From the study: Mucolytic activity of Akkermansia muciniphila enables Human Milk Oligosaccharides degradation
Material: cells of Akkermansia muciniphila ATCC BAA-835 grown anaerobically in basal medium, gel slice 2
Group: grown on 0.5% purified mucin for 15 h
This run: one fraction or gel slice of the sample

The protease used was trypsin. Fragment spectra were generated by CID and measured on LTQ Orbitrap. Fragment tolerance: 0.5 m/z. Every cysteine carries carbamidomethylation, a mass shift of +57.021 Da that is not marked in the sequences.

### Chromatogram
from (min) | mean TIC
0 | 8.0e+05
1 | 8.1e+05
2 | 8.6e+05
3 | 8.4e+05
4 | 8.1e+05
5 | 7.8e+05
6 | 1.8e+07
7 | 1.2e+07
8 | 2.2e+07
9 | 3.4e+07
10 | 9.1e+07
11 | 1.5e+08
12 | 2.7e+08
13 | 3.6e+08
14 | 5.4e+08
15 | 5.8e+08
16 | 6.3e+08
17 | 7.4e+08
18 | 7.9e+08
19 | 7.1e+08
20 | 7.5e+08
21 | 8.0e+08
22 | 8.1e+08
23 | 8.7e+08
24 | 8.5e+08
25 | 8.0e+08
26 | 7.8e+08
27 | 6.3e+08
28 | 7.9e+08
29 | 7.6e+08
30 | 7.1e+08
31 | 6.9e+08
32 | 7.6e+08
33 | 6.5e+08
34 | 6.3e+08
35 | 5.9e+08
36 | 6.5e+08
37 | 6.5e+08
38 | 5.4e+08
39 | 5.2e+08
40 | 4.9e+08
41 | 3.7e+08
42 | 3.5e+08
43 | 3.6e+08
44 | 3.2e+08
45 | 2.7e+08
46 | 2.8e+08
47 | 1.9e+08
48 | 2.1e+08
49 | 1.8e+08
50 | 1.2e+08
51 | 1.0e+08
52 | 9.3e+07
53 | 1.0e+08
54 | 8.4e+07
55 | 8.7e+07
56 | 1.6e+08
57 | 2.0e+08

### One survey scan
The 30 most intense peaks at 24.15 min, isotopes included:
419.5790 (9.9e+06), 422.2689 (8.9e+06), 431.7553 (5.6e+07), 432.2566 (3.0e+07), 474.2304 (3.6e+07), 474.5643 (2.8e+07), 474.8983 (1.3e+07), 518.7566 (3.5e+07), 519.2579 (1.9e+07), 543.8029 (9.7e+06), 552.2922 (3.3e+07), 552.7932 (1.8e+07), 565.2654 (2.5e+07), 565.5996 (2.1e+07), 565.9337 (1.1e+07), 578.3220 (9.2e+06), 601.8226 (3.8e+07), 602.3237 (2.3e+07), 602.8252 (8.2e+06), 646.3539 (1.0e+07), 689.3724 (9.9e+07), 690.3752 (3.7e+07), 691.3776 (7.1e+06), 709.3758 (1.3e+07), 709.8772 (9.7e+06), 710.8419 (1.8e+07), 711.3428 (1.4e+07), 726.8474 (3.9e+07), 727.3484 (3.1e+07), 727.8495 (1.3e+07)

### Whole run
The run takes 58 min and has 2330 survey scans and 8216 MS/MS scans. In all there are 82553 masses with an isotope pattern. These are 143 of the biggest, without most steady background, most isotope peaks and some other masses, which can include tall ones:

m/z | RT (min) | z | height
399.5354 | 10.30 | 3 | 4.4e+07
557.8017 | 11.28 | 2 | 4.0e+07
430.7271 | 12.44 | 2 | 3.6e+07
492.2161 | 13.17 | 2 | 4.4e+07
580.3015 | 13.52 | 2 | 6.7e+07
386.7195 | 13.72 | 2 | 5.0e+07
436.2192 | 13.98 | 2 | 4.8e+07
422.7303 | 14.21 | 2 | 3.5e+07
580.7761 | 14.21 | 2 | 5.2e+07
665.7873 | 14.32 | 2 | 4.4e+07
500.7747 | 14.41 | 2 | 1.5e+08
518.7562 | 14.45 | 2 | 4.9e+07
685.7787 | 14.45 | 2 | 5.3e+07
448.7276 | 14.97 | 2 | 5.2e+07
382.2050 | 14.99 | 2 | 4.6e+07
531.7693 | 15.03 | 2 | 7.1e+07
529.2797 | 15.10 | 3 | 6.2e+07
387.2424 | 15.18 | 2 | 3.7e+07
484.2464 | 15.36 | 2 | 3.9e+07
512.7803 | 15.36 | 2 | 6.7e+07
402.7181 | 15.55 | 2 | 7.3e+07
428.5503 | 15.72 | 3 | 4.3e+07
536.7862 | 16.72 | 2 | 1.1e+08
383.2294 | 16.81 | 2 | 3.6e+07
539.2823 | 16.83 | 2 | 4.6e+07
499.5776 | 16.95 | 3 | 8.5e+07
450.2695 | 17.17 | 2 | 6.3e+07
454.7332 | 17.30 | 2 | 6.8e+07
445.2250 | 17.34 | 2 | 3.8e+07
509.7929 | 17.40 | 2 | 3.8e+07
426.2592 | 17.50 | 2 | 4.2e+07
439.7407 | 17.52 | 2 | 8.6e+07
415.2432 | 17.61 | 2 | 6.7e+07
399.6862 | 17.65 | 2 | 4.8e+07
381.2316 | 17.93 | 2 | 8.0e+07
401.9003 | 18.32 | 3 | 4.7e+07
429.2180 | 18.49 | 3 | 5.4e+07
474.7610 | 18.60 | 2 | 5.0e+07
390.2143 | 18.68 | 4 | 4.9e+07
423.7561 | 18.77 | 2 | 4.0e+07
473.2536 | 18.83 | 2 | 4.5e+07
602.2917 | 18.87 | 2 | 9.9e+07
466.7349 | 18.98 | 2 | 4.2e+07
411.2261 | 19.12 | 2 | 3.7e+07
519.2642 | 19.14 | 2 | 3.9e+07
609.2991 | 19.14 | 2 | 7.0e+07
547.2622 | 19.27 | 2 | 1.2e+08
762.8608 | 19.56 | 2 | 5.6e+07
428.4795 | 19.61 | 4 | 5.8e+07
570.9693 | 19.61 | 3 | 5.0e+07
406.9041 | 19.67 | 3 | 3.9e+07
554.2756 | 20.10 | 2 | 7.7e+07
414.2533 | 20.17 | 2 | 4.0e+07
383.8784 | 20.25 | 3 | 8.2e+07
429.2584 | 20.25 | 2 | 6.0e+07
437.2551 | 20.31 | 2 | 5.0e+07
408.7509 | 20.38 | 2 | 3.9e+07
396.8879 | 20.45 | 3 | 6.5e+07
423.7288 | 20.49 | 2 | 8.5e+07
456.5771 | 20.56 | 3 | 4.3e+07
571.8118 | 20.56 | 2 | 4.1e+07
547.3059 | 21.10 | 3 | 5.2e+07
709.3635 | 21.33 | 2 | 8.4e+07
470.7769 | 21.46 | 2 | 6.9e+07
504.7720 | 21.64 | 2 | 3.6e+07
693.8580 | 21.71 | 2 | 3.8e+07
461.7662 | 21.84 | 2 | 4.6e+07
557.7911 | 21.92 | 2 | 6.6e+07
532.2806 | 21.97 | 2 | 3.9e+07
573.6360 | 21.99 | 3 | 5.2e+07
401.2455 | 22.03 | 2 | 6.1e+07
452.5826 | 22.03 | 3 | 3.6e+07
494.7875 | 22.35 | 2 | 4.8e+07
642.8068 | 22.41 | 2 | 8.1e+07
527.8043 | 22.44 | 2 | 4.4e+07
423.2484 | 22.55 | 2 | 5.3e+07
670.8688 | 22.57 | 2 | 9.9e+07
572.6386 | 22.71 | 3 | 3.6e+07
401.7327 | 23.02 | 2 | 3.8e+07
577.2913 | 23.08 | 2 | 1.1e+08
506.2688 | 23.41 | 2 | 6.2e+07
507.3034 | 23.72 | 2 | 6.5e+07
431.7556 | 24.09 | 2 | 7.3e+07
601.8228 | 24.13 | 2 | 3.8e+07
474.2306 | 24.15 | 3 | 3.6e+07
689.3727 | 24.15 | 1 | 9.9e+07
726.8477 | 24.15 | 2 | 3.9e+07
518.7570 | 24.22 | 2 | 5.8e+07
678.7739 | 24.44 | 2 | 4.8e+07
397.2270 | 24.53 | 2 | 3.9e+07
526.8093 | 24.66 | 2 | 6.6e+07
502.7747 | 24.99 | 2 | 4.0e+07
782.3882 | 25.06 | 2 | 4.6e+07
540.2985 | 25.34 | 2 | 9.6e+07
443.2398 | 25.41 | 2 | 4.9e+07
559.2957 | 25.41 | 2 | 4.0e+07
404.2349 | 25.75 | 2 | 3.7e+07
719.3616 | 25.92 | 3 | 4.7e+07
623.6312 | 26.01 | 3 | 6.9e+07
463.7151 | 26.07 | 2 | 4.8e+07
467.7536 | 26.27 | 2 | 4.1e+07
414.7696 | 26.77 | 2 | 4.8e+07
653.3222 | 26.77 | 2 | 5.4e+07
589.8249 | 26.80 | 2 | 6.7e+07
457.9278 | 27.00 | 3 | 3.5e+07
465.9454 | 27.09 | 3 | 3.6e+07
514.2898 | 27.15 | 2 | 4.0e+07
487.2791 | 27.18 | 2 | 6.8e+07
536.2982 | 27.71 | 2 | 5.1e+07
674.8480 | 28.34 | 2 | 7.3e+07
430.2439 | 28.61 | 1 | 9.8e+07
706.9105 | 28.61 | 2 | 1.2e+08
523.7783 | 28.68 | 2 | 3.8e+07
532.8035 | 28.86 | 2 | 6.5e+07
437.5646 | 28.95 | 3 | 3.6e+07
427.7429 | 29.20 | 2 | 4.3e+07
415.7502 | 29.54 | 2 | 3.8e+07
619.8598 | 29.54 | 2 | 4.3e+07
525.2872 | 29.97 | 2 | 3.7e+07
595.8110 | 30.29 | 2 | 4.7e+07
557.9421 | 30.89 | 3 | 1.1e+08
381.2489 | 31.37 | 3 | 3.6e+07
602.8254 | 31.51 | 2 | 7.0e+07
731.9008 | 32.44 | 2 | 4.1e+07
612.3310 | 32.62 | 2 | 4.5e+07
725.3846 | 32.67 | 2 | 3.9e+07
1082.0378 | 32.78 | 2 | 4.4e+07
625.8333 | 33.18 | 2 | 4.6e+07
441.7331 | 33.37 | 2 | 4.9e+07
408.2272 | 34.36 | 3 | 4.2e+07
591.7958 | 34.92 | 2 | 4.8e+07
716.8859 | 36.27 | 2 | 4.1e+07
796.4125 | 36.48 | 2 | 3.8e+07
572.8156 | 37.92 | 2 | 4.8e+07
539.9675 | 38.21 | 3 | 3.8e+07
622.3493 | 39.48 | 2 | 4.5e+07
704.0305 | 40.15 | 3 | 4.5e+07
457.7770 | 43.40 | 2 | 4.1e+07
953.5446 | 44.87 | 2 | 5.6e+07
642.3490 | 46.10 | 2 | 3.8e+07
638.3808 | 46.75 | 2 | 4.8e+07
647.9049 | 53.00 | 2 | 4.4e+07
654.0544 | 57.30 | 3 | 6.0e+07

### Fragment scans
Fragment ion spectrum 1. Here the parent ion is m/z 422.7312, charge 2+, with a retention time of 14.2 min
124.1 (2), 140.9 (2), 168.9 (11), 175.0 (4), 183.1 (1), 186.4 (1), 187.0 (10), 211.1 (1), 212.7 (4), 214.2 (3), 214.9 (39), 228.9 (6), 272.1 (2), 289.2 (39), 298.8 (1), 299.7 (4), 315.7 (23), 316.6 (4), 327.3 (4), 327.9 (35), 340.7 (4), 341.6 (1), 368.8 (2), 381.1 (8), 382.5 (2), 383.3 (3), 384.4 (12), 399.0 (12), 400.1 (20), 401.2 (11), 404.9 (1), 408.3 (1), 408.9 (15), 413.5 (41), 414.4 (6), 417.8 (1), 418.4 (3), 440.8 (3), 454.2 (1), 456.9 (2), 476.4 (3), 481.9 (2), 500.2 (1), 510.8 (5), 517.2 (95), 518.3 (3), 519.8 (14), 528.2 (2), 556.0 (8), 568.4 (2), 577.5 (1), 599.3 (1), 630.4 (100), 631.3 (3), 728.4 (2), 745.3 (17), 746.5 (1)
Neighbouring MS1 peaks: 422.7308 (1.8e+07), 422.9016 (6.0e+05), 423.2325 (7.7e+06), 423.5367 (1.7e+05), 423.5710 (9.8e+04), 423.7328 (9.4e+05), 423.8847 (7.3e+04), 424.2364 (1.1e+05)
Sequence: VDIVENR
Match confidence: 0.99
Lower-ranked matches: nothing close
Protein: Argininosuccinate synthase (argG, B2UP27)
Assigned peaks: 175.0: y1; 289.2: y2; 517.2: y4; 630.4: y5; 315.7: y5^2; 745.3: y6; 214.9: b2; 327.9: b3; 556.0: b5; 400.1: y3-18; 728.4: y6-17; 187.0: a2; 413.5: prec-18^2; 518.3: y4 isotope; 631.3: y5 isotope; 746.5: y6 isotope

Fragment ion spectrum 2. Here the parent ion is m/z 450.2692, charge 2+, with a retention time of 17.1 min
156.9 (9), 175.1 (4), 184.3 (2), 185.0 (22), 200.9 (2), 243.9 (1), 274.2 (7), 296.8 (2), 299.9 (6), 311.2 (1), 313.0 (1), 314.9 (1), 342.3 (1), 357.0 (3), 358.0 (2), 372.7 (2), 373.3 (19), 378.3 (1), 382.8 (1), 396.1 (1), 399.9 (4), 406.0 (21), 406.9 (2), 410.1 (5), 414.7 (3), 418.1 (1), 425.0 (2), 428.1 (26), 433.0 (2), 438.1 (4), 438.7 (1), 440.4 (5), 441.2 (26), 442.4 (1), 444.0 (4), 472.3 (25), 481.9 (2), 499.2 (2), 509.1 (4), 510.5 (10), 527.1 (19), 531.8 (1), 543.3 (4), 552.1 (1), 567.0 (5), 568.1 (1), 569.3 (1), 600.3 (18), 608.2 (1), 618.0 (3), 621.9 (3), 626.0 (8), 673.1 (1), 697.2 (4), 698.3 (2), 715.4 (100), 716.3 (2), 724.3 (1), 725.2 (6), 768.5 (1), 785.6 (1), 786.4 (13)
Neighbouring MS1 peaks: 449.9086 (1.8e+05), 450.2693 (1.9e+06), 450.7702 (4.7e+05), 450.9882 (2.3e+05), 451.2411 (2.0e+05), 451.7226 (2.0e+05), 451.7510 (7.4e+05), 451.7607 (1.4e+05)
Sequence: LADGAVVVR
Match confidence: 0.99
Lower-ranked matches: nothing close
Protein: Polyribonucleotide nucleotidyltransferase (pnp, B2UNA9)
Assigned peaks: 175.1: y1; 274.2: y2; 373.3: y3; 472.3: y4; 543.3: y5; 600.3: y6; 715.4: y7; 786.4: y8; 185.0: b2; 357.0: b4; 428.1: b5; 527.1: b6; 725.2: b8; 410.1: b5-18; 509.1: b6-18; 156.9: a2 or y1-18; 441.2: prec-18^2; 716.3: y7 isotope

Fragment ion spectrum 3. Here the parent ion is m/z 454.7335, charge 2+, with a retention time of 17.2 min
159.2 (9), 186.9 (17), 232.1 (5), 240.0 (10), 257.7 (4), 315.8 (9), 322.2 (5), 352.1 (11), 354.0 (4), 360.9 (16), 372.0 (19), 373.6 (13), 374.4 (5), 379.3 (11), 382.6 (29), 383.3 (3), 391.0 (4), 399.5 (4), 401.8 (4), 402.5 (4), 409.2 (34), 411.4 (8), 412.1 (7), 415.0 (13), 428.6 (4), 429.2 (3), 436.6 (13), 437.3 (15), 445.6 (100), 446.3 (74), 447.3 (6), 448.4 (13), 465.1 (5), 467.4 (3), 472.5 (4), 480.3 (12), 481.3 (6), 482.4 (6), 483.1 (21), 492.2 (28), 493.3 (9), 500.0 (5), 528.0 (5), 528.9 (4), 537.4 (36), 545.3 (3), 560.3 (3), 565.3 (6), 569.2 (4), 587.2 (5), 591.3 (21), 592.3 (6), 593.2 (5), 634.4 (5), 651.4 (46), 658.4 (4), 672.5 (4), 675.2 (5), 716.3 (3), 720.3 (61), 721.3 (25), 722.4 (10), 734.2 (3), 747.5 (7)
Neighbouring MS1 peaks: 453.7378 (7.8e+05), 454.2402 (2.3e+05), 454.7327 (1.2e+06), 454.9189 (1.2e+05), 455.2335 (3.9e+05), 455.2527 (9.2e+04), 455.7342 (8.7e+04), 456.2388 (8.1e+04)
Sequence: GSLNGASFR
Match confidence: 0.99
Lower-ranked matches: nothing close
Protein: Glyceraldehyde-3-phosphate dehydrogenase (Amuc_1417, B2UKW7)
Assigned peaks: 322.2: y2; 409.2: y3; 480.3: y4; 537.4: y5; 651.4: y6; 382.6: y7^2; 429.2: b5; 747.5: y7-17; 412.1: b5-17; 569.2: b7-18; 716.3: b8-18; 445.6: prec-18^2

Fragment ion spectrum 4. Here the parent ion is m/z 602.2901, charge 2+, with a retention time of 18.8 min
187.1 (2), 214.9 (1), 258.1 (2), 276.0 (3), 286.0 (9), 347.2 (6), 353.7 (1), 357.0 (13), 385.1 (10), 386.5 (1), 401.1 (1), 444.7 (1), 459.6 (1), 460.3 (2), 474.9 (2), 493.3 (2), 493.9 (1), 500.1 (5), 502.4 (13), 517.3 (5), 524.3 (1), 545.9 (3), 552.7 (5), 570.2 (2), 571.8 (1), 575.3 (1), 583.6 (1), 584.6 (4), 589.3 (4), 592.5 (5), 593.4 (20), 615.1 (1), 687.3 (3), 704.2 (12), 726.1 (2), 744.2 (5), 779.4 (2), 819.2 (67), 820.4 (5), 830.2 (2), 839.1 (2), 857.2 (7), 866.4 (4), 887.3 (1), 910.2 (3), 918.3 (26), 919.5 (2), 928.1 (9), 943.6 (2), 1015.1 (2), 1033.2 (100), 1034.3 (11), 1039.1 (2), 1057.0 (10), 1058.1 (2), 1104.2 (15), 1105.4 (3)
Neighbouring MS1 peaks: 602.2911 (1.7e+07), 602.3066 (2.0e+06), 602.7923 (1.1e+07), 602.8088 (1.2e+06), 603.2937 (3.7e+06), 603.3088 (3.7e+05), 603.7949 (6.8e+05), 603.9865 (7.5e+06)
Sequence: VADVDDELAEK
Match confidence: 0.99
Lower-ranked matches: nothing close
Protein: Elongation factor G (fusA, B2UMU2)
Assigned peaks: 276.0: y2; 347.2: y3; 589.3: y5; 704.2: y6; 819.2: y7; 918.3: y8; 1033.2: y9; 517.3: y9^2; 1104.2: y10; 552.7: y10^2; 286.0: b3; 385.1: b4; 500.1: b5; 615.1: b6; 744.2: b7; 857.2: b8; 687.3: y6-17; 910.2: b9-18; 357.0: a4; 593.4: prec-18^2; 919.5: y8 isotope; 1034.3: y9 isotope

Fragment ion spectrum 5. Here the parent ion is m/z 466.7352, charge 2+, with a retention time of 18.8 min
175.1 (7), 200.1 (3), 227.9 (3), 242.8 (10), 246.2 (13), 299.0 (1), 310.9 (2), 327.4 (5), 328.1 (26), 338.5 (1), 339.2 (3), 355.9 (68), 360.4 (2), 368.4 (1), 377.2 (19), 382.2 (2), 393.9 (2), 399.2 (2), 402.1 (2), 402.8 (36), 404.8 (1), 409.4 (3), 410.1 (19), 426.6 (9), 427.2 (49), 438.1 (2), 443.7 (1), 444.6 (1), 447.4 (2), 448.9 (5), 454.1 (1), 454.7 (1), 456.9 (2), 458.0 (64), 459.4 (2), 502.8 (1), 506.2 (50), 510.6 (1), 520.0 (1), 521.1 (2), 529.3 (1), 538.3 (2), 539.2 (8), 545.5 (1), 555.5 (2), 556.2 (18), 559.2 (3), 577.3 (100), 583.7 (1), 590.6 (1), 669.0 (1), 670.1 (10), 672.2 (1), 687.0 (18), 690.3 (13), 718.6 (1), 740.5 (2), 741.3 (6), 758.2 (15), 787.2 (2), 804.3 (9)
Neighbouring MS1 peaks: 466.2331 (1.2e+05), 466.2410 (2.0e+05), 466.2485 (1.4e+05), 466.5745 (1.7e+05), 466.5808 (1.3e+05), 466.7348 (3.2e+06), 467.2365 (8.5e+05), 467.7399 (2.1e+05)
Sequence: GANLAEMAR
Match confidence: 0.99
Lower-ranked matches: nothing close
Protein: Pyruvate, phosphate dikinase (Amuc_1974, B2UNS1)
Assigned peaks: 175.1: y1; 246.2: y2; 377.2: y3; 506.2: y4; 577.3: y5; 690.3: y6; 804.3: y7; 402.8: y7^2; 242.8: b3; 355.9: b4; 427.2: b5; 556.2: b6; 687.0: b7; 758.2: b8; 559.2: y5-18; 339.2: b4-17; 410.1: b5-17; 538.3: b6-18; 539.2: b6-17; 670.1: b7-17; 741.3: b8-17; 328.1: a4; 458.0: prec-18^2

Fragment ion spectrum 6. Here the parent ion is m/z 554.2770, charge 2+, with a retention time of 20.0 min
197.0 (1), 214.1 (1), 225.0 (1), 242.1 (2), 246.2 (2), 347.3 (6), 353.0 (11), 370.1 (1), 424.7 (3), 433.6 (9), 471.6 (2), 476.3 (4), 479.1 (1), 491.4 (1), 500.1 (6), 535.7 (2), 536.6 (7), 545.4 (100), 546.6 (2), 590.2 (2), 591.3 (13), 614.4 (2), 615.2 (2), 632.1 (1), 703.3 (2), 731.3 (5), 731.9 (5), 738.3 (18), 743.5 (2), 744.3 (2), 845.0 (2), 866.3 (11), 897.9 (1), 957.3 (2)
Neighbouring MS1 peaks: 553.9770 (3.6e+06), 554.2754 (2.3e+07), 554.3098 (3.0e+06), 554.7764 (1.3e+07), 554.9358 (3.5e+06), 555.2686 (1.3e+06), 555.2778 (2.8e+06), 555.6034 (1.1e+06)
Sequence: QIQFDETAR
Match confidence: 0.99
Lower-ranked matches: nothing close
Protein: Chaperonin GroEL (groEL, B2UKV8)
Assigned peaks: 246.2: y2; 347.3: y3; 476.3: y4; 591.3: y5; 738.3: y6; 866.3: y7; 433.6: y7^2; 242.1: b2; 424.7: y7-18^2; 615.2: b5-17; 743.5: b6-18; 545.4: prec-18^2

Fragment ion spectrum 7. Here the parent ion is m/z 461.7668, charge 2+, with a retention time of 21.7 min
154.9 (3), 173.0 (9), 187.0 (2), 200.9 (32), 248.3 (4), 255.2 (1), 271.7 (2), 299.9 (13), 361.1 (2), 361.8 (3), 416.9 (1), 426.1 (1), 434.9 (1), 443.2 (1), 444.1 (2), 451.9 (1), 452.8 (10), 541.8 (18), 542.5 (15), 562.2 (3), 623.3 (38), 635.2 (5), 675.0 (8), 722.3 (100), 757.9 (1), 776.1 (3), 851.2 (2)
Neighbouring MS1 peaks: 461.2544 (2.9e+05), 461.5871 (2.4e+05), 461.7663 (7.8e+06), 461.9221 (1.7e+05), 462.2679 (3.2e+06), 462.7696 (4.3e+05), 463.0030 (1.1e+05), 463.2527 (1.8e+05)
Sequence: AEVYVLTK
Match confidence: 0.99
Lower-ranked matches: nothing close
Protein: Elongation factor Tu (tuf, B2UQY9)
Assigned peaks: 248.3: y2; 361.1: y3; 623.3: y5; 722.3: y6; 361.8: y6^2; 200.9: b2; 299.9: b3; 562.2: b5; 675.0: b6; 776.1: b7; 173.0: a2; 452.8: prec-18^2

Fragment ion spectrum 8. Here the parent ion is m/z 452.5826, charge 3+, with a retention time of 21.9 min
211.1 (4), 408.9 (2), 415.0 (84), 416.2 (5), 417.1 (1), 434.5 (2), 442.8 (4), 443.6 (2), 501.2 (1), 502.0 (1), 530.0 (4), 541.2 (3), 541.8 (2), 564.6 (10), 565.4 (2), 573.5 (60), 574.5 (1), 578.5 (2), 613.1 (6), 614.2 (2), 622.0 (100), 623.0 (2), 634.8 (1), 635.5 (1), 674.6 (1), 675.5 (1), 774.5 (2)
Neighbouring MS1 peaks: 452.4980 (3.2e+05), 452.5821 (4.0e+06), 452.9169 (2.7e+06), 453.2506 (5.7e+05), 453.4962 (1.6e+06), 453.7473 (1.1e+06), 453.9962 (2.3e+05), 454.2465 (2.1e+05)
Sequence: IPSGPIQDKWSK
Match confidence: 0.90
Lower-ranked matches: nothing close
Protein: succinate dehydrogenase (Amuc_0985, B2UQS9)
Assigned peaks: 530.0: y9^2; 573.5: y10^2; 622.0: y11^2; 415.0: y11^3; 211.1: b2; 564.6: y10-18^2

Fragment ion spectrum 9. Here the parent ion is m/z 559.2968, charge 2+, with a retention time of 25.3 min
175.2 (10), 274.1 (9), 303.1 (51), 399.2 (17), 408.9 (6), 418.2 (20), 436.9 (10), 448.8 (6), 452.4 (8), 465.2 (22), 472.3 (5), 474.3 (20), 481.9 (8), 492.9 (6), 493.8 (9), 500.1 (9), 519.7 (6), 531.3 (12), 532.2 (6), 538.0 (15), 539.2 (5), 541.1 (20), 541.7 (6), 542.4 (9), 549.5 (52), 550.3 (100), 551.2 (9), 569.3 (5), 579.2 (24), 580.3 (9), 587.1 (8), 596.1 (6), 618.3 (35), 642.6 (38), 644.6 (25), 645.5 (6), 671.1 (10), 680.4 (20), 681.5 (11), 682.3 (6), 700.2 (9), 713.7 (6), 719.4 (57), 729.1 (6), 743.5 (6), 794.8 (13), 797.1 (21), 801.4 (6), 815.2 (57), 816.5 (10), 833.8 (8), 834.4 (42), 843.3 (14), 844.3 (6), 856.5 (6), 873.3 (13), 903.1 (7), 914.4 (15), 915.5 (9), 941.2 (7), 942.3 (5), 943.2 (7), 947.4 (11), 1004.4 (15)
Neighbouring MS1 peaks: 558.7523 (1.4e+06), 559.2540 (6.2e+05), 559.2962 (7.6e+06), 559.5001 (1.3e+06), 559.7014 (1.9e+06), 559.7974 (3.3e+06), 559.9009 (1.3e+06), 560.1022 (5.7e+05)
Sequence: LGLDTSLDQR
Match confidence: 0.99
Lower-ranked matches: nothing close
Protein: DNA-directed RNA polymerase subunit beta (rpoB, B2UQY2)
Assigned peaks: 175.2: y1; 303.1: y2; 418.2: y3; 531.3: y4; 618.3: y5; 719.4: y6; 834.4: y7; 947.4: y8; 474.3: y8^2; 1004.4: y9; 399.2: b4; 569.3: b6-18; 472.3: a5; 550.3: prec-18^2

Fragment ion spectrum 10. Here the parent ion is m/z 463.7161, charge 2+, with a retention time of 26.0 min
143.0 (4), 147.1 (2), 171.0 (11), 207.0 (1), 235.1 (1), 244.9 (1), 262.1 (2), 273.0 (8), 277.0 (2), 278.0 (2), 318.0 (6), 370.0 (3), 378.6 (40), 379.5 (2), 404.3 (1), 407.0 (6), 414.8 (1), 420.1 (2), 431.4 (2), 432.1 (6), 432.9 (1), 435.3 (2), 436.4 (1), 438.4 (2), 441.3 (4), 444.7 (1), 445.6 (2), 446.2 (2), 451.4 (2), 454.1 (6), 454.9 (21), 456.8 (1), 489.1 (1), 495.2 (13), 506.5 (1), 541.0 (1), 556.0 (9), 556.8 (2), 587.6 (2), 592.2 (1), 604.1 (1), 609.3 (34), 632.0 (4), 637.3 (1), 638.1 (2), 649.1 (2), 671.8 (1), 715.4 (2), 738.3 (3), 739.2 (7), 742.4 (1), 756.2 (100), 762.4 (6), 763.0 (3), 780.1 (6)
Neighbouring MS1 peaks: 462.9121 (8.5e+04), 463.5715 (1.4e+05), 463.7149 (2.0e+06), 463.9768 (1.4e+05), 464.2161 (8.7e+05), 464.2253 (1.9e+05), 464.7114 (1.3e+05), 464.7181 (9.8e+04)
Sequence: GLFNGCMK
Match confidence: 0.99
Lower-ranked matches: nothing close
Protein: Phosphoenolpyruvate carboxykinase [GTP] (pckG, B2URF0)
Assigned peaks: 147.1: y1; 278.0: y2; 495.2: y4; 609.3: y5; 756.2: y6; 378.6: y6^2; 171.0: b2; 318.0: b3; 432.1: b4; 780.1: b7; 738.3: y6-18; 739.2: y6-17; 632.0: b6-17; 762.4: b7-18; 763.0: b7-17; 143.0: a2; 454.9: prec-18^2

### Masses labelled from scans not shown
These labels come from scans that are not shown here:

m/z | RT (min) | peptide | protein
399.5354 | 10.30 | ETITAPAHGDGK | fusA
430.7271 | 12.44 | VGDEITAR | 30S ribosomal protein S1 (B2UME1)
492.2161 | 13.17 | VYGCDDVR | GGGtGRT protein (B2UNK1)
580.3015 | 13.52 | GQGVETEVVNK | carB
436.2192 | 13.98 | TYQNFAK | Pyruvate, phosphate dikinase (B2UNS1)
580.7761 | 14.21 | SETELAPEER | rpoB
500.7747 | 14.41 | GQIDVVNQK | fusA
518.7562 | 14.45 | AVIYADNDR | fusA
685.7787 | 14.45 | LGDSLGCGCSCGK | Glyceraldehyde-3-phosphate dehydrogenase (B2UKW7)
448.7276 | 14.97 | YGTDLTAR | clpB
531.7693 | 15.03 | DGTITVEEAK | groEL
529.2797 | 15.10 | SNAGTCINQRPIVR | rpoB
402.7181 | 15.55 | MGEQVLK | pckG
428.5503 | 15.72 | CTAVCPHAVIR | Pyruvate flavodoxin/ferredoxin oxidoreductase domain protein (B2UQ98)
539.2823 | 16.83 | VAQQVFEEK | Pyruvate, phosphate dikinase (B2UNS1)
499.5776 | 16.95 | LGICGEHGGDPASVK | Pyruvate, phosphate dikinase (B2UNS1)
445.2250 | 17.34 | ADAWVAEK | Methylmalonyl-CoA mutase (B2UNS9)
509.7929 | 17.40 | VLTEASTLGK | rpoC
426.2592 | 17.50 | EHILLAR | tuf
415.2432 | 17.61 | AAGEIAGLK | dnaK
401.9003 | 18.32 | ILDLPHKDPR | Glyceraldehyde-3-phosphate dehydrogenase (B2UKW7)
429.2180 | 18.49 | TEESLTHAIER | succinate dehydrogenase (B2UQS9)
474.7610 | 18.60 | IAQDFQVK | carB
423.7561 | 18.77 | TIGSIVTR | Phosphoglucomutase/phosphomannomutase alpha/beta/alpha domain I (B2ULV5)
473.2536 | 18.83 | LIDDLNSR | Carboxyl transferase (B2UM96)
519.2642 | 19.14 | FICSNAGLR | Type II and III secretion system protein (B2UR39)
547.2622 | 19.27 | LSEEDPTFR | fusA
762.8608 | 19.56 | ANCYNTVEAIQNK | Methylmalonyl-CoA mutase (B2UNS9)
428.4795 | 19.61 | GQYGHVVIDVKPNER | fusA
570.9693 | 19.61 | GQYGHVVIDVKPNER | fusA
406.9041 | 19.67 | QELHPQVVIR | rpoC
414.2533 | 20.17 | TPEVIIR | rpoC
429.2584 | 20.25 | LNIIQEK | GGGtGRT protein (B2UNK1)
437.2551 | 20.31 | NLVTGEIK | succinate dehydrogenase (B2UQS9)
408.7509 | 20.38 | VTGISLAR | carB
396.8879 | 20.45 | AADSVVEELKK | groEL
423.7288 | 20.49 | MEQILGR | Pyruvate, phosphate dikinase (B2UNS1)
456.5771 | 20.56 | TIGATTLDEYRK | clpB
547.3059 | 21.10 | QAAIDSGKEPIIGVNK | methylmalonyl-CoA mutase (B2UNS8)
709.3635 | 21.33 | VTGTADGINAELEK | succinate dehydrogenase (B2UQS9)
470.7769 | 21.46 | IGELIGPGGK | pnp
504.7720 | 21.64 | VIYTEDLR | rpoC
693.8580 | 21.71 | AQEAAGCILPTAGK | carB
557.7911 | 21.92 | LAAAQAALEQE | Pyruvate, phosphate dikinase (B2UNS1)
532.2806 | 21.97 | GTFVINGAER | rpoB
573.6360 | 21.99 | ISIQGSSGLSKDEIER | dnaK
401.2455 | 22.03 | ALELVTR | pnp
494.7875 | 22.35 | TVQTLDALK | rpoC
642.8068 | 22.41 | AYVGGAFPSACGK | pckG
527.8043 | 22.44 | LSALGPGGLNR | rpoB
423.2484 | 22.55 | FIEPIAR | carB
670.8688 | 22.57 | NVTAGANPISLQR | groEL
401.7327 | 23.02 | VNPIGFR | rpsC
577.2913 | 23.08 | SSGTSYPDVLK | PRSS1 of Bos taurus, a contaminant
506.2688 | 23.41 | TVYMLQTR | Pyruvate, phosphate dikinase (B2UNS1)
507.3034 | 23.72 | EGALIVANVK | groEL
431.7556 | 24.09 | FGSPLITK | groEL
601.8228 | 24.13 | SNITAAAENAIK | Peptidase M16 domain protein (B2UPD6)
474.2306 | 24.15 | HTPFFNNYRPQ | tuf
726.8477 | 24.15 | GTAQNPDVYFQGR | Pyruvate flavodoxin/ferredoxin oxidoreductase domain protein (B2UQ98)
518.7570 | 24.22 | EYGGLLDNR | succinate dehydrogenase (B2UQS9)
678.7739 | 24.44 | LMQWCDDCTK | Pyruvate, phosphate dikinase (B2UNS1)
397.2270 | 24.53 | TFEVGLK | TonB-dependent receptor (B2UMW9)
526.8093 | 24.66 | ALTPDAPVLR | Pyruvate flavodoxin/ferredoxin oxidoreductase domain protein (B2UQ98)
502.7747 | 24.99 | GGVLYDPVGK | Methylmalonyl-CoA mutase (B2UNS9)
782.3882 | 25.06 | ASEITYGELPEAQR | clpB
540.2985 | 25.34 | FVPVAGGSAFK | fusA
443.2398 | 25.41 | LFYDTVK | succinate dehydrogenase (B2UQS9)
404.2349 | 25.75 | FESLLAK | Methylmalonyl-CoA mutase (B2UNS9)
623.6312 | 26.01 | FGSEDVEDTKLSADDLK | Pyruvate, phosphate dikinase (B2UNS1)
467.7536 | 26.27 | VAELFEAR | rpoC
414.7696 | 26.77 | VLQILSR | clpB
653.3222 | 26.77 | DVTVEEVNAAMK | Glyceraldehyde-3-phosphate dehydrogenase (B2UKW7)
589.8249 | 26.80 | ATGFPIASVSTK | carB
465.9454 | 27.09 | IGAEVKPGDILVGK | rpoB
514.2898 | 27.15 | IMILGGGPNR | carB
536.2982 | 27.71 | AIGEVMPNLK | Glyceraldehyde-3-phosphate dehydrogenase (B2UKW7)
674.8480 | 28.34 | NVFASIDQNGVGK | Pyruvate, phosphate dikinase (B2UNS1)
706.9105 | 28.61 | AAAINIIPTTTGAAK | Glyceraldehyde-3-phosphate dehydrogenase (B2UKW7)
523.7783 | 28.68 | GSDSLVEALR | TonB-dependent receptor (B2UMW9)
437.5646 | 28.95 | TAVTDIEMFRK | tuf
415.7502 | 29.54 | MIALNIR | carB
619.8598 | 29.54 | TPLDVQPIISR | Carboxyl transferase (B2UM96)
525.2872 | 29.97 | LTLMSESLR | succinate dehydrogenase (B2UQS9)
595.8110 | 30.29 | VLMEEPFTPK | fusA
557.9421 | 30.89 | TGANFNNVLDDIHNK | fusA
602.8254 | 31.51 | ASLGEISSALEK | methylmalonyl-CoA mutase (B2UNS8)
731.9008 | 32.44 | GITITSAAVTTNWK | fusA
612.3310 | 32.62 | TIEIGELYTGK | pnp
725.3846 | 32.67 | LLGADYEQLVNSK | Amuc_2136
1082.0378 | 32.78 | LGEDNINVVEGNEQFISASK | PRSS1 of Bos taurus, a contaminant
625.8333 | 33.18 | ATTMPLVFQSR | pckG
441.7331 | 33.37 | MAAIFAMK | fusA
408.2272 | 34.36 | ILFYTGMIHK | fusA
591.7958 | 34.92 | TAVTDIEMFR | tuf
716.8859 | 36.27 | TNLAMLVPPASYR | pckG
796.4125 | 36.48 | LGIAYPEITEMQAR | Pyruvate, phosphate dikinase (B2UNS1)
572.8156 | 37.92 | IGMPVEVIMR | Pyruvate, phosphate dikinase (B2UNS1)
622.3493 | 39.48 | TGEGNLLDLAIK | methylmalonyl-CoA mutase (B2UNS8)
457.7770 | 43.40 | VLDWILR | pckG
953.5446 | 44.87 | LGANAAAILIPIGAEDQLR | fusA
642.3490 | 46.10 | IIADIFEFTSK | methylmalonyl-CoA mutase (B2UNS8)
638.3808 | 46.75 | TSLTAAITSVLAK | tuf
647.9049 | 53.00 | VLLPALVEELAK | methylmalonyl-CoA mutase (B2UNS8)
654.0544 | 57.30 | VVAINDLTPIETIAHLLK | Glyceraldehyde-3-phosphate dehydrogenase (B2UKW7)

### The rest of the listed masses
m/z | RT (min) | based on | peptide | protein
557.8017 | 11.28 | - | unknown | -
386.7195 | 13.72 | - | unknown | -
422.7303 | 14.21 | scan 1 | VDIVENR | argG
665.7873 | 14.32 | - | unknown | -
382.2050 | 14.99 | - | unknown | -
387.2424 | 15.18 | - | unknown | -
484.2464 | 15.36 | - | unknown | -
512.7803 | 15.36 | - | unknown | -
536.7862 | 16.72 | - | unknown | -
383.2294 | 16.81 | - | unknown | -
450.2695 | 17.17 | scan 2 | LADGAVVVR | pnp
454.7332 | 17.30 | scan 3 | GSLNGASFR | Glyceraldehyde-3-phosphate dehydrogenase (B2UKW7)
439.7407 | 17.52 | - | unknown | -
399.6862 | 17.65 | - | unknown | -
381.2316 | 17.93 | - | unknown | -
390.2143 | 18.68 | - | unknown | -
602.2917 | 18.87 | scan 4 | VADVDDELAEK | fusA
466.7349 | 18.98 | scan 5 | GANLAEMAR | Pyruvate, phosphate dikinase (B2UNS1)
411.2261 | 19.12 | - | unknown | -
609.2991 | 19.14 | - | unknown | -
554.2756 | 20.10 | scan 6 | QIQFDETAR | groEL
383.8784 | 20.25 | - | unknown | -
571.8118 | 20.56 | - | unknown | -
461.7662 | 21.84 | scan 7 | AEVYVLTK | tuf
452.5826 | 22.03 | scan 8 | IPSGPIQDKWSK | succinate dehydrogenase (B2UQS9)
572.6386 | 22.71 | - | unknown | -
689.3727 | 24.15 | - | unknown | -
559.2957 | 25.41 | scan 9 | LGLDTSLDQR | rpoB
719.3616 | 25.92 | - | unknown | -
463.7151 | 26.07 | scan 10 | GLFNGCMK | pckG
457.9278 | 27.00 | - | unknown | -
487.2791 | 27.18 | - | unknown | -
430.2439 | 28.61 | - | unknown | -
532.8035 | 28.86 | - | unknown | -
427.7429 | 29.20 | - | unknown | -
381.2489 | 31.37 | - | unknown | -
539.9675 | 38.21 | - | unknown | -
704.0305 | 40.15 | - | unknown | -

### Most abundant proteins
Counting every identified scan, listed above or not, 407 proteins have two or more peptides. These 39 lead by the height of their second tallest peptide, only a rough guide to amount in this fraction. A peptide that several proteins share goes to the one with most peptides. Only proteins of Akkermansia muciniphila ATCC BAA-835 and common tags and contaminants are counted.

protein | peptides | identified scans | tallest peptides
Elongation factor G (fusA, B2UMU2) | 33 | 65 | 1.5e+08 1.2e+08 1.1e+08
Pyruvate, phosphate dikinase (Amuc_1974, B2UNS1) | 49 | 86 | 8.5e+07 8.5e+07 7.9e+07
Chaperonin GroEL (groEL, B2UKV8) | 37 | 58 | 9.9e+07 7.7e+07 7.3e+07
Phosphoenolpyruvate carboxykinase [GTP] (pckG, B2URF0) | 33 | 58 | 8.1e+07 7.3e+07 6.1e+07
Glyceraldehyde-3-phosphate dehydrogenase (Amuc_1417, B2UKW7) | 19 | 30 | 1.2e+08 6.8e+07 6.0e+07
Carbamoyl phosphate synthase large chain (carB, B2UPH5) | 49 | 68 | 6.7e+07 6.7e+07 5.3e+07
Polyribonucleotide nucleotidyltransferase (pnp, B2UNA9) | 39 | 61 | 6.9e+07 6.3e+07 6.1e+07
succinate dehydrogenase (Amuc_0985, B2UQS9) | 32 | 48 | 8.4e+07 5.8e+07 5.4e+07
methylmalonyl-CoA mutase (Amuc_1983, B2UNS8) | 36 | 49 | 7.0e+07 5.3e+07 5.2e+07
Serine protease 1 (PRSS1, P00760, Bos taurus), a common contaminant | 6 | 11 | 1.1e+08 5.3e+07 4.4e+07
DNA-directed RNA polymerase subunit beta (rpoB, B2UQY2) | 76 | 111 | 6.2e+07 5.2e+07 4.4e+07
Chaperone protein DnaK (dnaK, B2UKV6) | 28 | 39 | 6.7e+07 5.2e+07 4.8e+07
Chaperone protein ClpB (clpB, B2UQD4) | 57 | 82 | 5.2e+07 4.8e+07 4.6e+07
Elongation factor Tu (tuf, B2UQY9) | 26 | 42 | 6.3e+07 4.8e+07 4.8e+07
GGGtGRT protein (Amuc_1903, B2UNK1) | 15 | 18 | 6.0e+07 4.4e+07 3.3e+07
Pyruvate flavodoxin/ferredoxin oxidoreductase domain protein (Amuc_0799, B2UQ98) | 58 | 88 | 6.6e+07 4.3e+07 3.9e+07
Carboxyl transferase (Amuc_0201, B2UM96) | 19 | 24 | 4.5e+07 4.3e+07 3.3e+07
DNA-directed RNA polymerase subunit beta' (rpoC, B2UQY1) | 62 | 84 | 4.8e+07 4.1e+07 4.0e+07
Methylmalonyl-CoA mutase (Amuc_1984, B2UNS9) | 38 | 58 | 5.6e+07 4.0e+07 3.8e+07
TonB-dependent receptor (Amuc_0336, B2UMW9) | 26 | 37 | 3.9e+07 3.8e+07 2.9e+07
Beta-hexosaminidase Amuc_2136 (Amuc_2136, B2UPR7) | 39 | 47 | 3.9e+07 3.5e+07 3.4e+07
Type II and III secretion system protein (Amuc_1098, B2UR39) | 29 | 37 | 3.9e+07 3.4e+07 3.3e+07
Peptidase M16 domain protein (Amuc_0576, B2UPD6) | 53 | 68 | 3.8e+07 3.3e+07 2.8e+07
30S ribosomal protein S1 (Amuc_0247, B2UME1) | 26 | 36 | 3.6e+07 3.3e+07 2.6e+07
Protein translocase subunit SecA (secA, B2UPV6) | 36 | 45 | 3.3e+07 3.1e+07 2.7e+07
Small ribosomal subunit protein uS3 (rpsC, B2UMT3) | 15 | 18 | 3.8e+07 3.1e+07 3.0e+07
Tetratricopeptide TPR_2 repeat protein (Amuc_0544, B2UP12) | 54 | 66 | 3.1e+07 3.0e+07 3.0e+07
Phosphoglucomutase/phosphomannomutase alpha/beta/alpha domain I (Amuc_0155, B2ULV5) | 27 | 38 | 4.0e+07 3.0e+07 2.5e+07
Large ribosomal subunit protein uL2 (rplB, B2UMT7) | 15 | 22 | 3.0e+07 2.8e+07 2.6e+07
Aspartate--tRNA(Asp/Asn) ligase (aspS, B2UKU7) | 23 | 31 | 2.7e+07 2.7e+07 2.1e+07
L-fucose isomerase (fucI, B2UN39) | 23 | 29 | 3.1e+07 2.5e+07 1.9e+07
Succinate--CoA ligase [ADP-forming] subunit beta (sucC, B2UMH5) | 19 | 22 | 3.4e+07 2.5e+07 1.9e+07
Argininosuccinate synthase (argG, B2UP27) | 13 | 17 | 3.5e+07 2.5e+07 1.4e+07
RNA polymerase sigma factor SigA (sigA, B2UM02) | 25 | 36 | 3.1e+07 2.3e+07 1.4e+07
Glycosyl hydrolase family 109 protein 1 (Amuc_0017, B2UL75) | 11 | 14 | 2.4e+07 2.3e+07 8.2e+06
Leucine--tRNA ligase (leuS, B2UM29) | 23 | 28 | 2.6e+07 2.2e+07 1.9e+07
Small ribosomal subunit protein uS4 (rpsD, B2UNG3) | 10 | 11 | 2.2e+07 2.2e+07 1.0e+07
Outer membrane protein assembly factor BamA (Amuc_1053, B2UQZ4) | 28 | 35 | 2.2e+07 2.1e+07 1.9e+07
Phenylalanine--tRNA ligase beta subunit (pheT, B2UP38) | 28 | 32 | 2.2e+07 2.1e+07 2.1e+07

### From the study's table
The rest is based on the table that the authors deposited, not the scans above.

# Proteome of Akkermansia muciniphila ATCC BAA-835 grown on purified mucin [1-178 of 712]

Akkermansia muciniphila is an anaerobic gut bacterium that lives in the intestinal mucus layer and can use mucin glycoproteins as its sole source of carbon, nitrogen and energy, fermenting them mainly to acetate and propionate. Here the type strain was grown anaerobically in basal medium with 0.5% purified hog gastric mucin for 15 hours. Whole-cell lysates were then analysed by label-free shotgun proteomics. The study compares this reference condition with growth on human milk, whose free oligosaccharides resemble mucin glycans.

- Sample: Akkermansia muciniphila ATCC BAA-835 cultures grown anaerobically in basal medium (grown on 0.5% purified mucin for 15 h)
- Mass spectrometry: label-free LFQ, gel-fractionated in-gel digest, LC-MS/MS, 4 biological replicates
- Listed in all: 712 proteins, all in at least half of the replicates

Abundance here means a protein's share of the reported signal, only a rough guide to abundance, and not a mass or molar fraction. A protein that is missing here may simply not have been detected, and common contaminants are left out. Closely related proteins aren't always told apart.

| rank | gene name | name | abundance (%) |
| --- | --- | --- | --- |
| 1 | Amuc_1974 | Pyruvate, phosphate dikinase | 4.5 |
| 2 | rpoC | DNA-directed RNA polymerase subunit beta' | 4.5 |
| 3 | rpoB | DNA-directed RNA polymerase subunit beta | 3.9 |
| 4 | fusA | Elongation factor G | 3 |
| 5 | Amuc_0615 | Carbamoyl-phosphate synthase, large subunit | 2.7 |
| 6 | Amuc_1283 | Outer membrane autotransporter barrel domain protein | 2.5 |
| 7 | Amuc_0799 | Pyruvate-flavodoxin oxidoreductase | 2.3 |
| 8 | groEL | Chaperonin GroEL | 2.2 |
| 9 | pckG | Phosphoenolpyruvate carboxykinase | 2 |
| 10 | Amuc_0985 | Succinate dehydrogenase or fumarate reductase, flavoprotein subunit | 1.9 |
| 11 | tuf | Elongation factor Tu | 1.8 |
| 12 | Amuc_1417 | Glyceraldehyde-3-phosphate dehydrogenase, type I | 1.7 |
| 13 | pnp | Polyribonucleotide nucleotidyltransferase | 1.5 |
| 14 | Amuc_1984 | Methylmalonyl-CoA mutase | 1.5 |
| 15 | Amuc_0544 | Tetratricopeptide TPR_2 repeat protein | 1.3 |
| 16 | Amuc_1983 | Methylmalonyl-CoA mutase, large subunit | 1.2 |
| 17 | rplB | Large ribosomal subunit protein uL2 | 1.2 |
| 18 | secA | Protein translocase subunit SecA | 1.1 |
| 19 | Amuc_1903 | GGGtGRT protein | 1.1 |
| 20 | Amuc_0247 | Ribosomal protein S1 | 1.1 |
| 21 | dnaK | Chaperone protein DnaK | 1 |
| 22 | Amuc_0836 | ATP-dependent chaperone ClpB | 0.91 |
| 23 | Amuc_1970 | Ribonucleoside-diphosphate reductase, adenosylcobalamin-dependent | 0.9 |
| 24 | Amuc_0576 | Peptidase M16 domain protein | 0.87 |
| 25 | Amuc_1537 | Outer membrane autotransporter barrel domain protein | 0.85 |
| 26 | Amuc_0824 | Glycoside hydrolase family 2 TIM barrel | 0.84 |
| 27 | Amuc_0201 | Carboxyl transferase | 0.69 |
| 28 | rpsD | Small ribosomal subunit protein uS4 | 0.66 |
| 29 | Amuc_0036 | YD repeat protein | 0.64 |
| 30 | Amuc_2136 | Beta-hexosaminidase Amuc_2136 | 0.62 |
| 31 | sucC | Succinate--CoA ligase [ADP-forming] subunit beta | 0.61 |
| 32 | aspS | Aspartyl-tRNA synthetase | 0.6 |
| 33 | rpsM | Small ribosomal subunit protein uS13 | 0.57 |
| 34 | rpsC | Small ribosomal subunit protein uS3 | 0.56 |
| 35 | Amuc_1630 | Serine hydroxymethyltransferase | 0.56 |
| 36 | valS | Valyl-tRNA synthetase | 0.54 |
| 37 | pheT | Phenylalanyl-tRNA synthetase beta chain | 0.53 |
| 38 | Amuc_1918 | Beta-hydroxyacyl-(Acyl-carrier-protein) dehydratase FabZ | 0.51 |
| 39 | infB | Translation initiation factor IF-2 | 0.48 |
| 40 | rplO | Large ribosomal subunit protein uL15 | 0.48 |
| 41 | Amuc_0590 | ROK family protein | 0.47 |
| 42 | Amuc_0155 | Phosphoglucomutase/phosphomannomutase alpha/beta/alpha domain I | 0.47 |
| 43 | ileS | Isoleucyl-tRNA synthetase | 0.46 |
| 44 | pgk | Phosphoglycerate kinase | 0.46 |
| 45 | Amuc_2051 | Glutamate dehydrogenase | 0.45 |
| 46 | purH | Bifunctional purine biosynthesis protein PurH | 0.43 |
| 47 | Amuc_0530 | Transketolase | 0.43 |
| 48 | Amuc_0290 | Glycoside hydrolase family 2 sugar binding | 0.43 |
| 49 | leuS | Leucyl-tRNA synthetase | 0.4 |
| 50 | Amuc_0336 | TonB-dependent receptor | 0.4 |
| 51 | Amuc_1098 | Type II and III secretion system protein | 0.39 |
| 52 | Amuc_0059 | ATPase AAA-2 domain protein | 0.39 |
| 53 | Amuc_0534 | Phosphoribosylformylglycinamidine synthase II | 0.39 |
| 54 | rpsL | Small ribosomal subunit protein uS12 | 0.36 |
| 55 | argG | Argininosuccinate synthase | 0.36 |
| 56 | Amuc_1008 | Glycoside hydrolase family 31 | 0.36 |
| 57 | fucI | L-fucose isomerase | 0.35 |
| 58 | rplQ | Large ribosomal subunit protein bL17 | 0.34 |
| 59 | rplC | Large ribosomal subunit protein uL3 | 0.34 |
| 60 | rpsE | 30S ribosomal protein S5 | 0.33 |
| 61 | Amuc_1589 | Aminotransferase class I and II | 0.32 |
| 62 | Amuc_1101 | Cell division protein FtsA | 0.31 |
| 63 | Amuc_0077 | 2-amino-3-ketobutyrate coenzyme A ligase | 0.31 |
| 64 | rpsB | 30S ribosomal protein S2 | 0.31 |
| 65 | Amuc_0904 | Aconitate hydratase 1 | 0.31 |
| 66 | Amuc_1722 | Outer membrane autotransporter barrel domain protein | 0.3 |
| 67 | Amuc_0737 | Inosine-5-monophosphate dehydrogenase | 0.3 |
| 68 | Amuc_0584 | Outer membrane autotransporter barrel domain protein | 0.3 |
| 69 | Amuc_0172 | Verru_Chthon cassette protein A | 0.29 |
| 70 | rplS | Large ribosomal subunit protein bL19 | 0.29 |
| 71 | rpsI | 30S ribosomal protein S9 | 0.29 |
| 72 | Amuc_1732 | Threonyl-tRNA synthetase | 0.29 |
| 73 | Amuc_1543 | Formate acetyltransferase | 0.29 |
| 74 | Amuc_0242 | Pseudouridine synthase | 0.29 |
| 75 | Amuc_0673 | Elongation factor Ts | 0.29 |
| 76 | Amuc_1626 | RNA polymerase sigma factor | 0.28 |
| 77 | rplR | 50S ribosomal protein L18 | 0.28 |
| 78 | Amuc_0438 | Ribosomal protein S11 | 0.28 |
| 79 | Amuc_1686 | Beta-galactosidase | 0.28 |
| 80 | Amuc_0281 | Histone family protein DNA-binding protein | 0.27 |
| 81 | tig | Trigger factor | 0.27 |
| 82 | Amuc_0451 | Sulfatase | 0.27 |
| 83 | Amuc_0721 | Fructose-bisphosphate aldolase, class II | 0.27 |
| 84 | Amuc_1769 | Non-specific serine/threonine protein kinase | 0.27 |
| 85 | mdh | Malate dehydrogenase | 0.26 |
| 86 | Amuc_0531 | GreA/GreB family elongation factor | 0.26 |
| 87 | proS | Proline--tRNA ligase | 0.25 |
| 88 | Amuc_1704 | Uncharacterized protein | 0.25 |
| 89 | Amuc_1712 | Succinyl-CoA ligase | 0.25 |
| 90 | Amuc_0235 | Alpha-glucan phosphorylase | 0.24 |
| 91 | gcvP | Glycine dehydrogenase (decarboxylating) | 0.24 |
| 92 | Amuc_1053 | Outer membrane protein assembly complex, YaeT protein | 0.24 |
| 93 | Amuc_0025 | Tetratricopeptide TPR_2 repeat protein | 0.24 |
| 94 | rplE | 50S ribosomal protein L5 | 0.23 |
| 95 | Amuc_0898 | DNA topoisomerase III | 0.23 |
| 96 | pyrG | CTP synthase | 0.23 |
| 97 | Amuc_1599 | Uncharacterized protein | 0.23 |
| 98 | rplM | Large ribosomal subunit protein uL13 | 0.23 |
| 99 | Amuc_1412 | Uncharacterized protein | 0.23 |
| 100 | Amuc_0030 | Aminoglycoside phosphotransferase domain-containing protein | 0.23 |
| 101 | Amuc_1902 | NIF system FeS cluster assembly NifU N-terminal domain-containing protein | 0.23 |
| 102 | Amuc_0126 | Uncharacterized protein | 0.22 |
| 103 | Amuc_2144 | Hydro-lyase, Fe-S type, tartrate/fumarate subfamily, beta subunit | 0.22 |
| 104 | rplN | Large ribosomal subunit protein uL14 | 0.21 |
| 105 | rpsG | Small ribosomal subunit protein uS7 | 0.21 |
| 106 | htpG | Chaperone protein htpG | 0.21 |
| 107 | Amuc_1631 | Carboxyl-terminal protease | 0.2 |
| 108 | rplX | Large ribosomal subunit protein uL24 | 0.2 |
| 109 | Amuc_2034 | Methylmalonyl-CoA carboxytransferase | 0.19 |
| 110 | Amuc_0867 | Peptidase M42 family protein | 0.19 |
| 111 | rplA | 50S ribosomal protein L1 | 0.19 |
| 112 | rpsJ | Small ribosomal subunit protein uS10 | 0.19 |
| 113 | glnS | Glutaminyl-tRNA synthetase | 0.19 |
| 114 | Amuc_0392 | Coagulation factor 5/8 type domain protein | 0.18 |
| 115 | rplF | Large ribosomal subunit protein uL6 | 0.18 |
| 116 | alaS | Alanine--tRNA ligase | 0.18 |
| 117 | Amuc_0017 | Glycosyl hydrolase family 109 protein 1 | 0.18 |
| 118 | carB | Carbamoyl-phosphate synthase large chain | 0.18 |
| 119 | rpoA | DNA-directed RNA polymerase subunit alpha | 0.18 |
| 120 | Amuc_1611 | Ferredoxin | 0.18 |
| 121 | Amuc_1413 | Capsular exopolysaccharide family | 0.17 |
| 122 | Amuc_0705 | D-isomer specific 2-hydroxyacid dehydrogenase NAD-binding | 0.17 |
| 123 | Amuc_1120 | Glycosyl hydrolase | 0.17 |
| 124 | ilvC | Ketol-acid reductoisomerase (NADP(+)) | 0.17 |
| 125 | Amuc_0722 | GTP-binding protein TypA | 0.16 |
| 126 | rplL | Large ribosomal subunit protein bL12 | 0.16 |
| 127 | Amuc_0948 | N-acetylglucosamine-6-phosphate deacetylase | 0.16 |
| 128 | Amuc_1774 | Glycyl-tRNA synthetase | 0.16 |
| 129 | Amuc_0065 | 2-isopropylmalate synthase | 0.16 |
| 130 | Amuc_0714 | UPF0365 protein Amuc_0714 | 0.16 |
| 131 | prs | Ribose-phosphate pyrophosphokinase | 0.16 |
| 132 | pgi | Glucose-6-phosphate isomerase | 0.15 |
| 133 | Amuc_0458 | Glutamine amidotransferase class-II | 0.15 |
| 134 | Amuc_1501 | Protein-export membrane protein SecD | 0.15 |
| 135 | Amuc_0513 | Uncharacterized protein | 0.15 |
| 136 | Amuc_1507 | Malonyl CoA-acyl carrier protein transacylase | 0.14 |
| 137 | lysS | Lysyl-tRNA synthetase | 0.14 |
| 138 | Amuc_1285 | DNA gyrase subunit B | 0.14 |
| 139 | Amuc_1540 | 50S ribosomal protein L36 | 0.14 |
| 140 | rplD | 50S ribosomal protein L4 | 0.14 |
| 141 | gpmI | 2,3-bisphosphoglycerate-independent phosphoglycerate mutase | 0.13 |
| 142 | Amuc_0703 | Alanine--glyoxylate transaminase | 0.13 |
| 143 | Amuc_0541 | Ribonuclease, Rne/Rng family | 0.13 |
| 144 | Amuc_0147 | Thioredoxin domain | 0.13 |
| 145 | Amuc_0452 | DEAD/DEAH box helicase domain protein | 0.13 |
| 146 | Amuc_0581 | Diaminopimelate dehydrogenase | 0.13 |
| 147 | Amuc_0816 | DNA polymerase III, beta subunit | 0.13 |
| 148 | ftsH | ATP-dependent zinc metalloprotease FtsH | 0.13 |
| 149 | Amuc_1286 | DNA gyrase, A subunit | 0.13 |
| 150 | Amuc_0405 | Outer membrane chaperone Skp (OmpH) | 0.13 |
| 151 | rplV | Large ribosomal subunit protein uL22 | 0.13 |
| 152 | Amuc_1258 | Glutamine synthetase catalytic region | 0.13 |
| 153 | Amuc_0984 | 4Fe-4S ferredoxin iron-sulfur binding domain protein | 0.13 |
| 154 | purC | Phosphoribosylaminoimidazole-succinocarboxamide synthase | 0.13 |
| 155 | Amuc_0970 | SSS sodium solute transporter superfamily | 0.13 |
| 156 | ppk | Polyphosphate kinase | 0.13 |
| 157 | Amuc_1642 | Enoyl-[acyl-carrier-protein] reductase | 0.13 |
| 158 | Amuc_1327 | 3-oxoacyl-[acyl-carrier-protein] synthase 2 | 0.12 |
| 159 | Amuc_0872 | Acetylornithine and succinylornithine aminotransferase | 0.12 |
| 160 | Amuc_1125 | UDP-glucose 4-epimerase | 0.12 |
| 161 | rpsS | Small ribosomal subunit protein uS19 | 0.12 |
| 162 | Amuc_2167 | Oligopeptidase A | 0.12 |
| 163 | Amuc_1650 | Acetolactate synthase | 0.12 |
| 164 | Amuc_0723 | Branched-chain amino acid aminotransferase | 0.12 |
| 165 | ahcY | Adenosylhomocysteinase | 0.12 |
| 166 | Amuc_0052 | Hyalurononglucosaminidase | 0.12 |
| 167 | Amuc_1531 | Anthranilate synthase | 0.12 |
| 168 | Amuc_0660 | UDP-N-acetylmuramate/alanine ligase | 0.11 |
| 169 | Amuc_1220 | Alpha-N-acetylglucosaminidase | 0.11 |
| 170 | Amuc_1532 | Anthranilate phosphoribosyltransferase | 0.11 |
| 171 | rplI | 50S ribosomal protein L9 | 0.11 |
| 172 | rpsO | Small ribosomal subunit protein uS15 | 0.11 |
| 173 | rplJ | 50S ribosomal protein L10 | 0.11 |
| 174 | rpmB | Large ribosomal subunit protein bL28 | 0.11 |
| 175 | Amuc_1612 | NADH dehydrogenase (Quinone) | 0.11 |
| 176 | rplU | 50S ribosomal protein L21 | 0.11 |
| 177 | Amuc_2042 | Transporter, hydrophobe/amphiphile efflux-1 (HAE1) family | 0.11 |
| 178 | serS | Serine--tRNA ligase | 0.11 |

Central metabolism and the transcription and translation machinery dominate: pyruvate, phosphate dikinase, both large RNA polymerase subunits, elongation factors G and Tu, GroEL and glyceraldehyde-3-phosphate dehydrogenase. Methylmalonyl-CoA mutase subunits, succinate dehydrogenase/fumarate reductase and succinate–CoA ligase rank high, consistent with propionate production through the succinate pathway. Glycan-degrading enzymes such as the GH2 glycoside hydrolase Amuc_0824 and the β-hexosaminidase Amuc_2136 also appear among the more abundant proteins, as expected for a mucin-fed culture.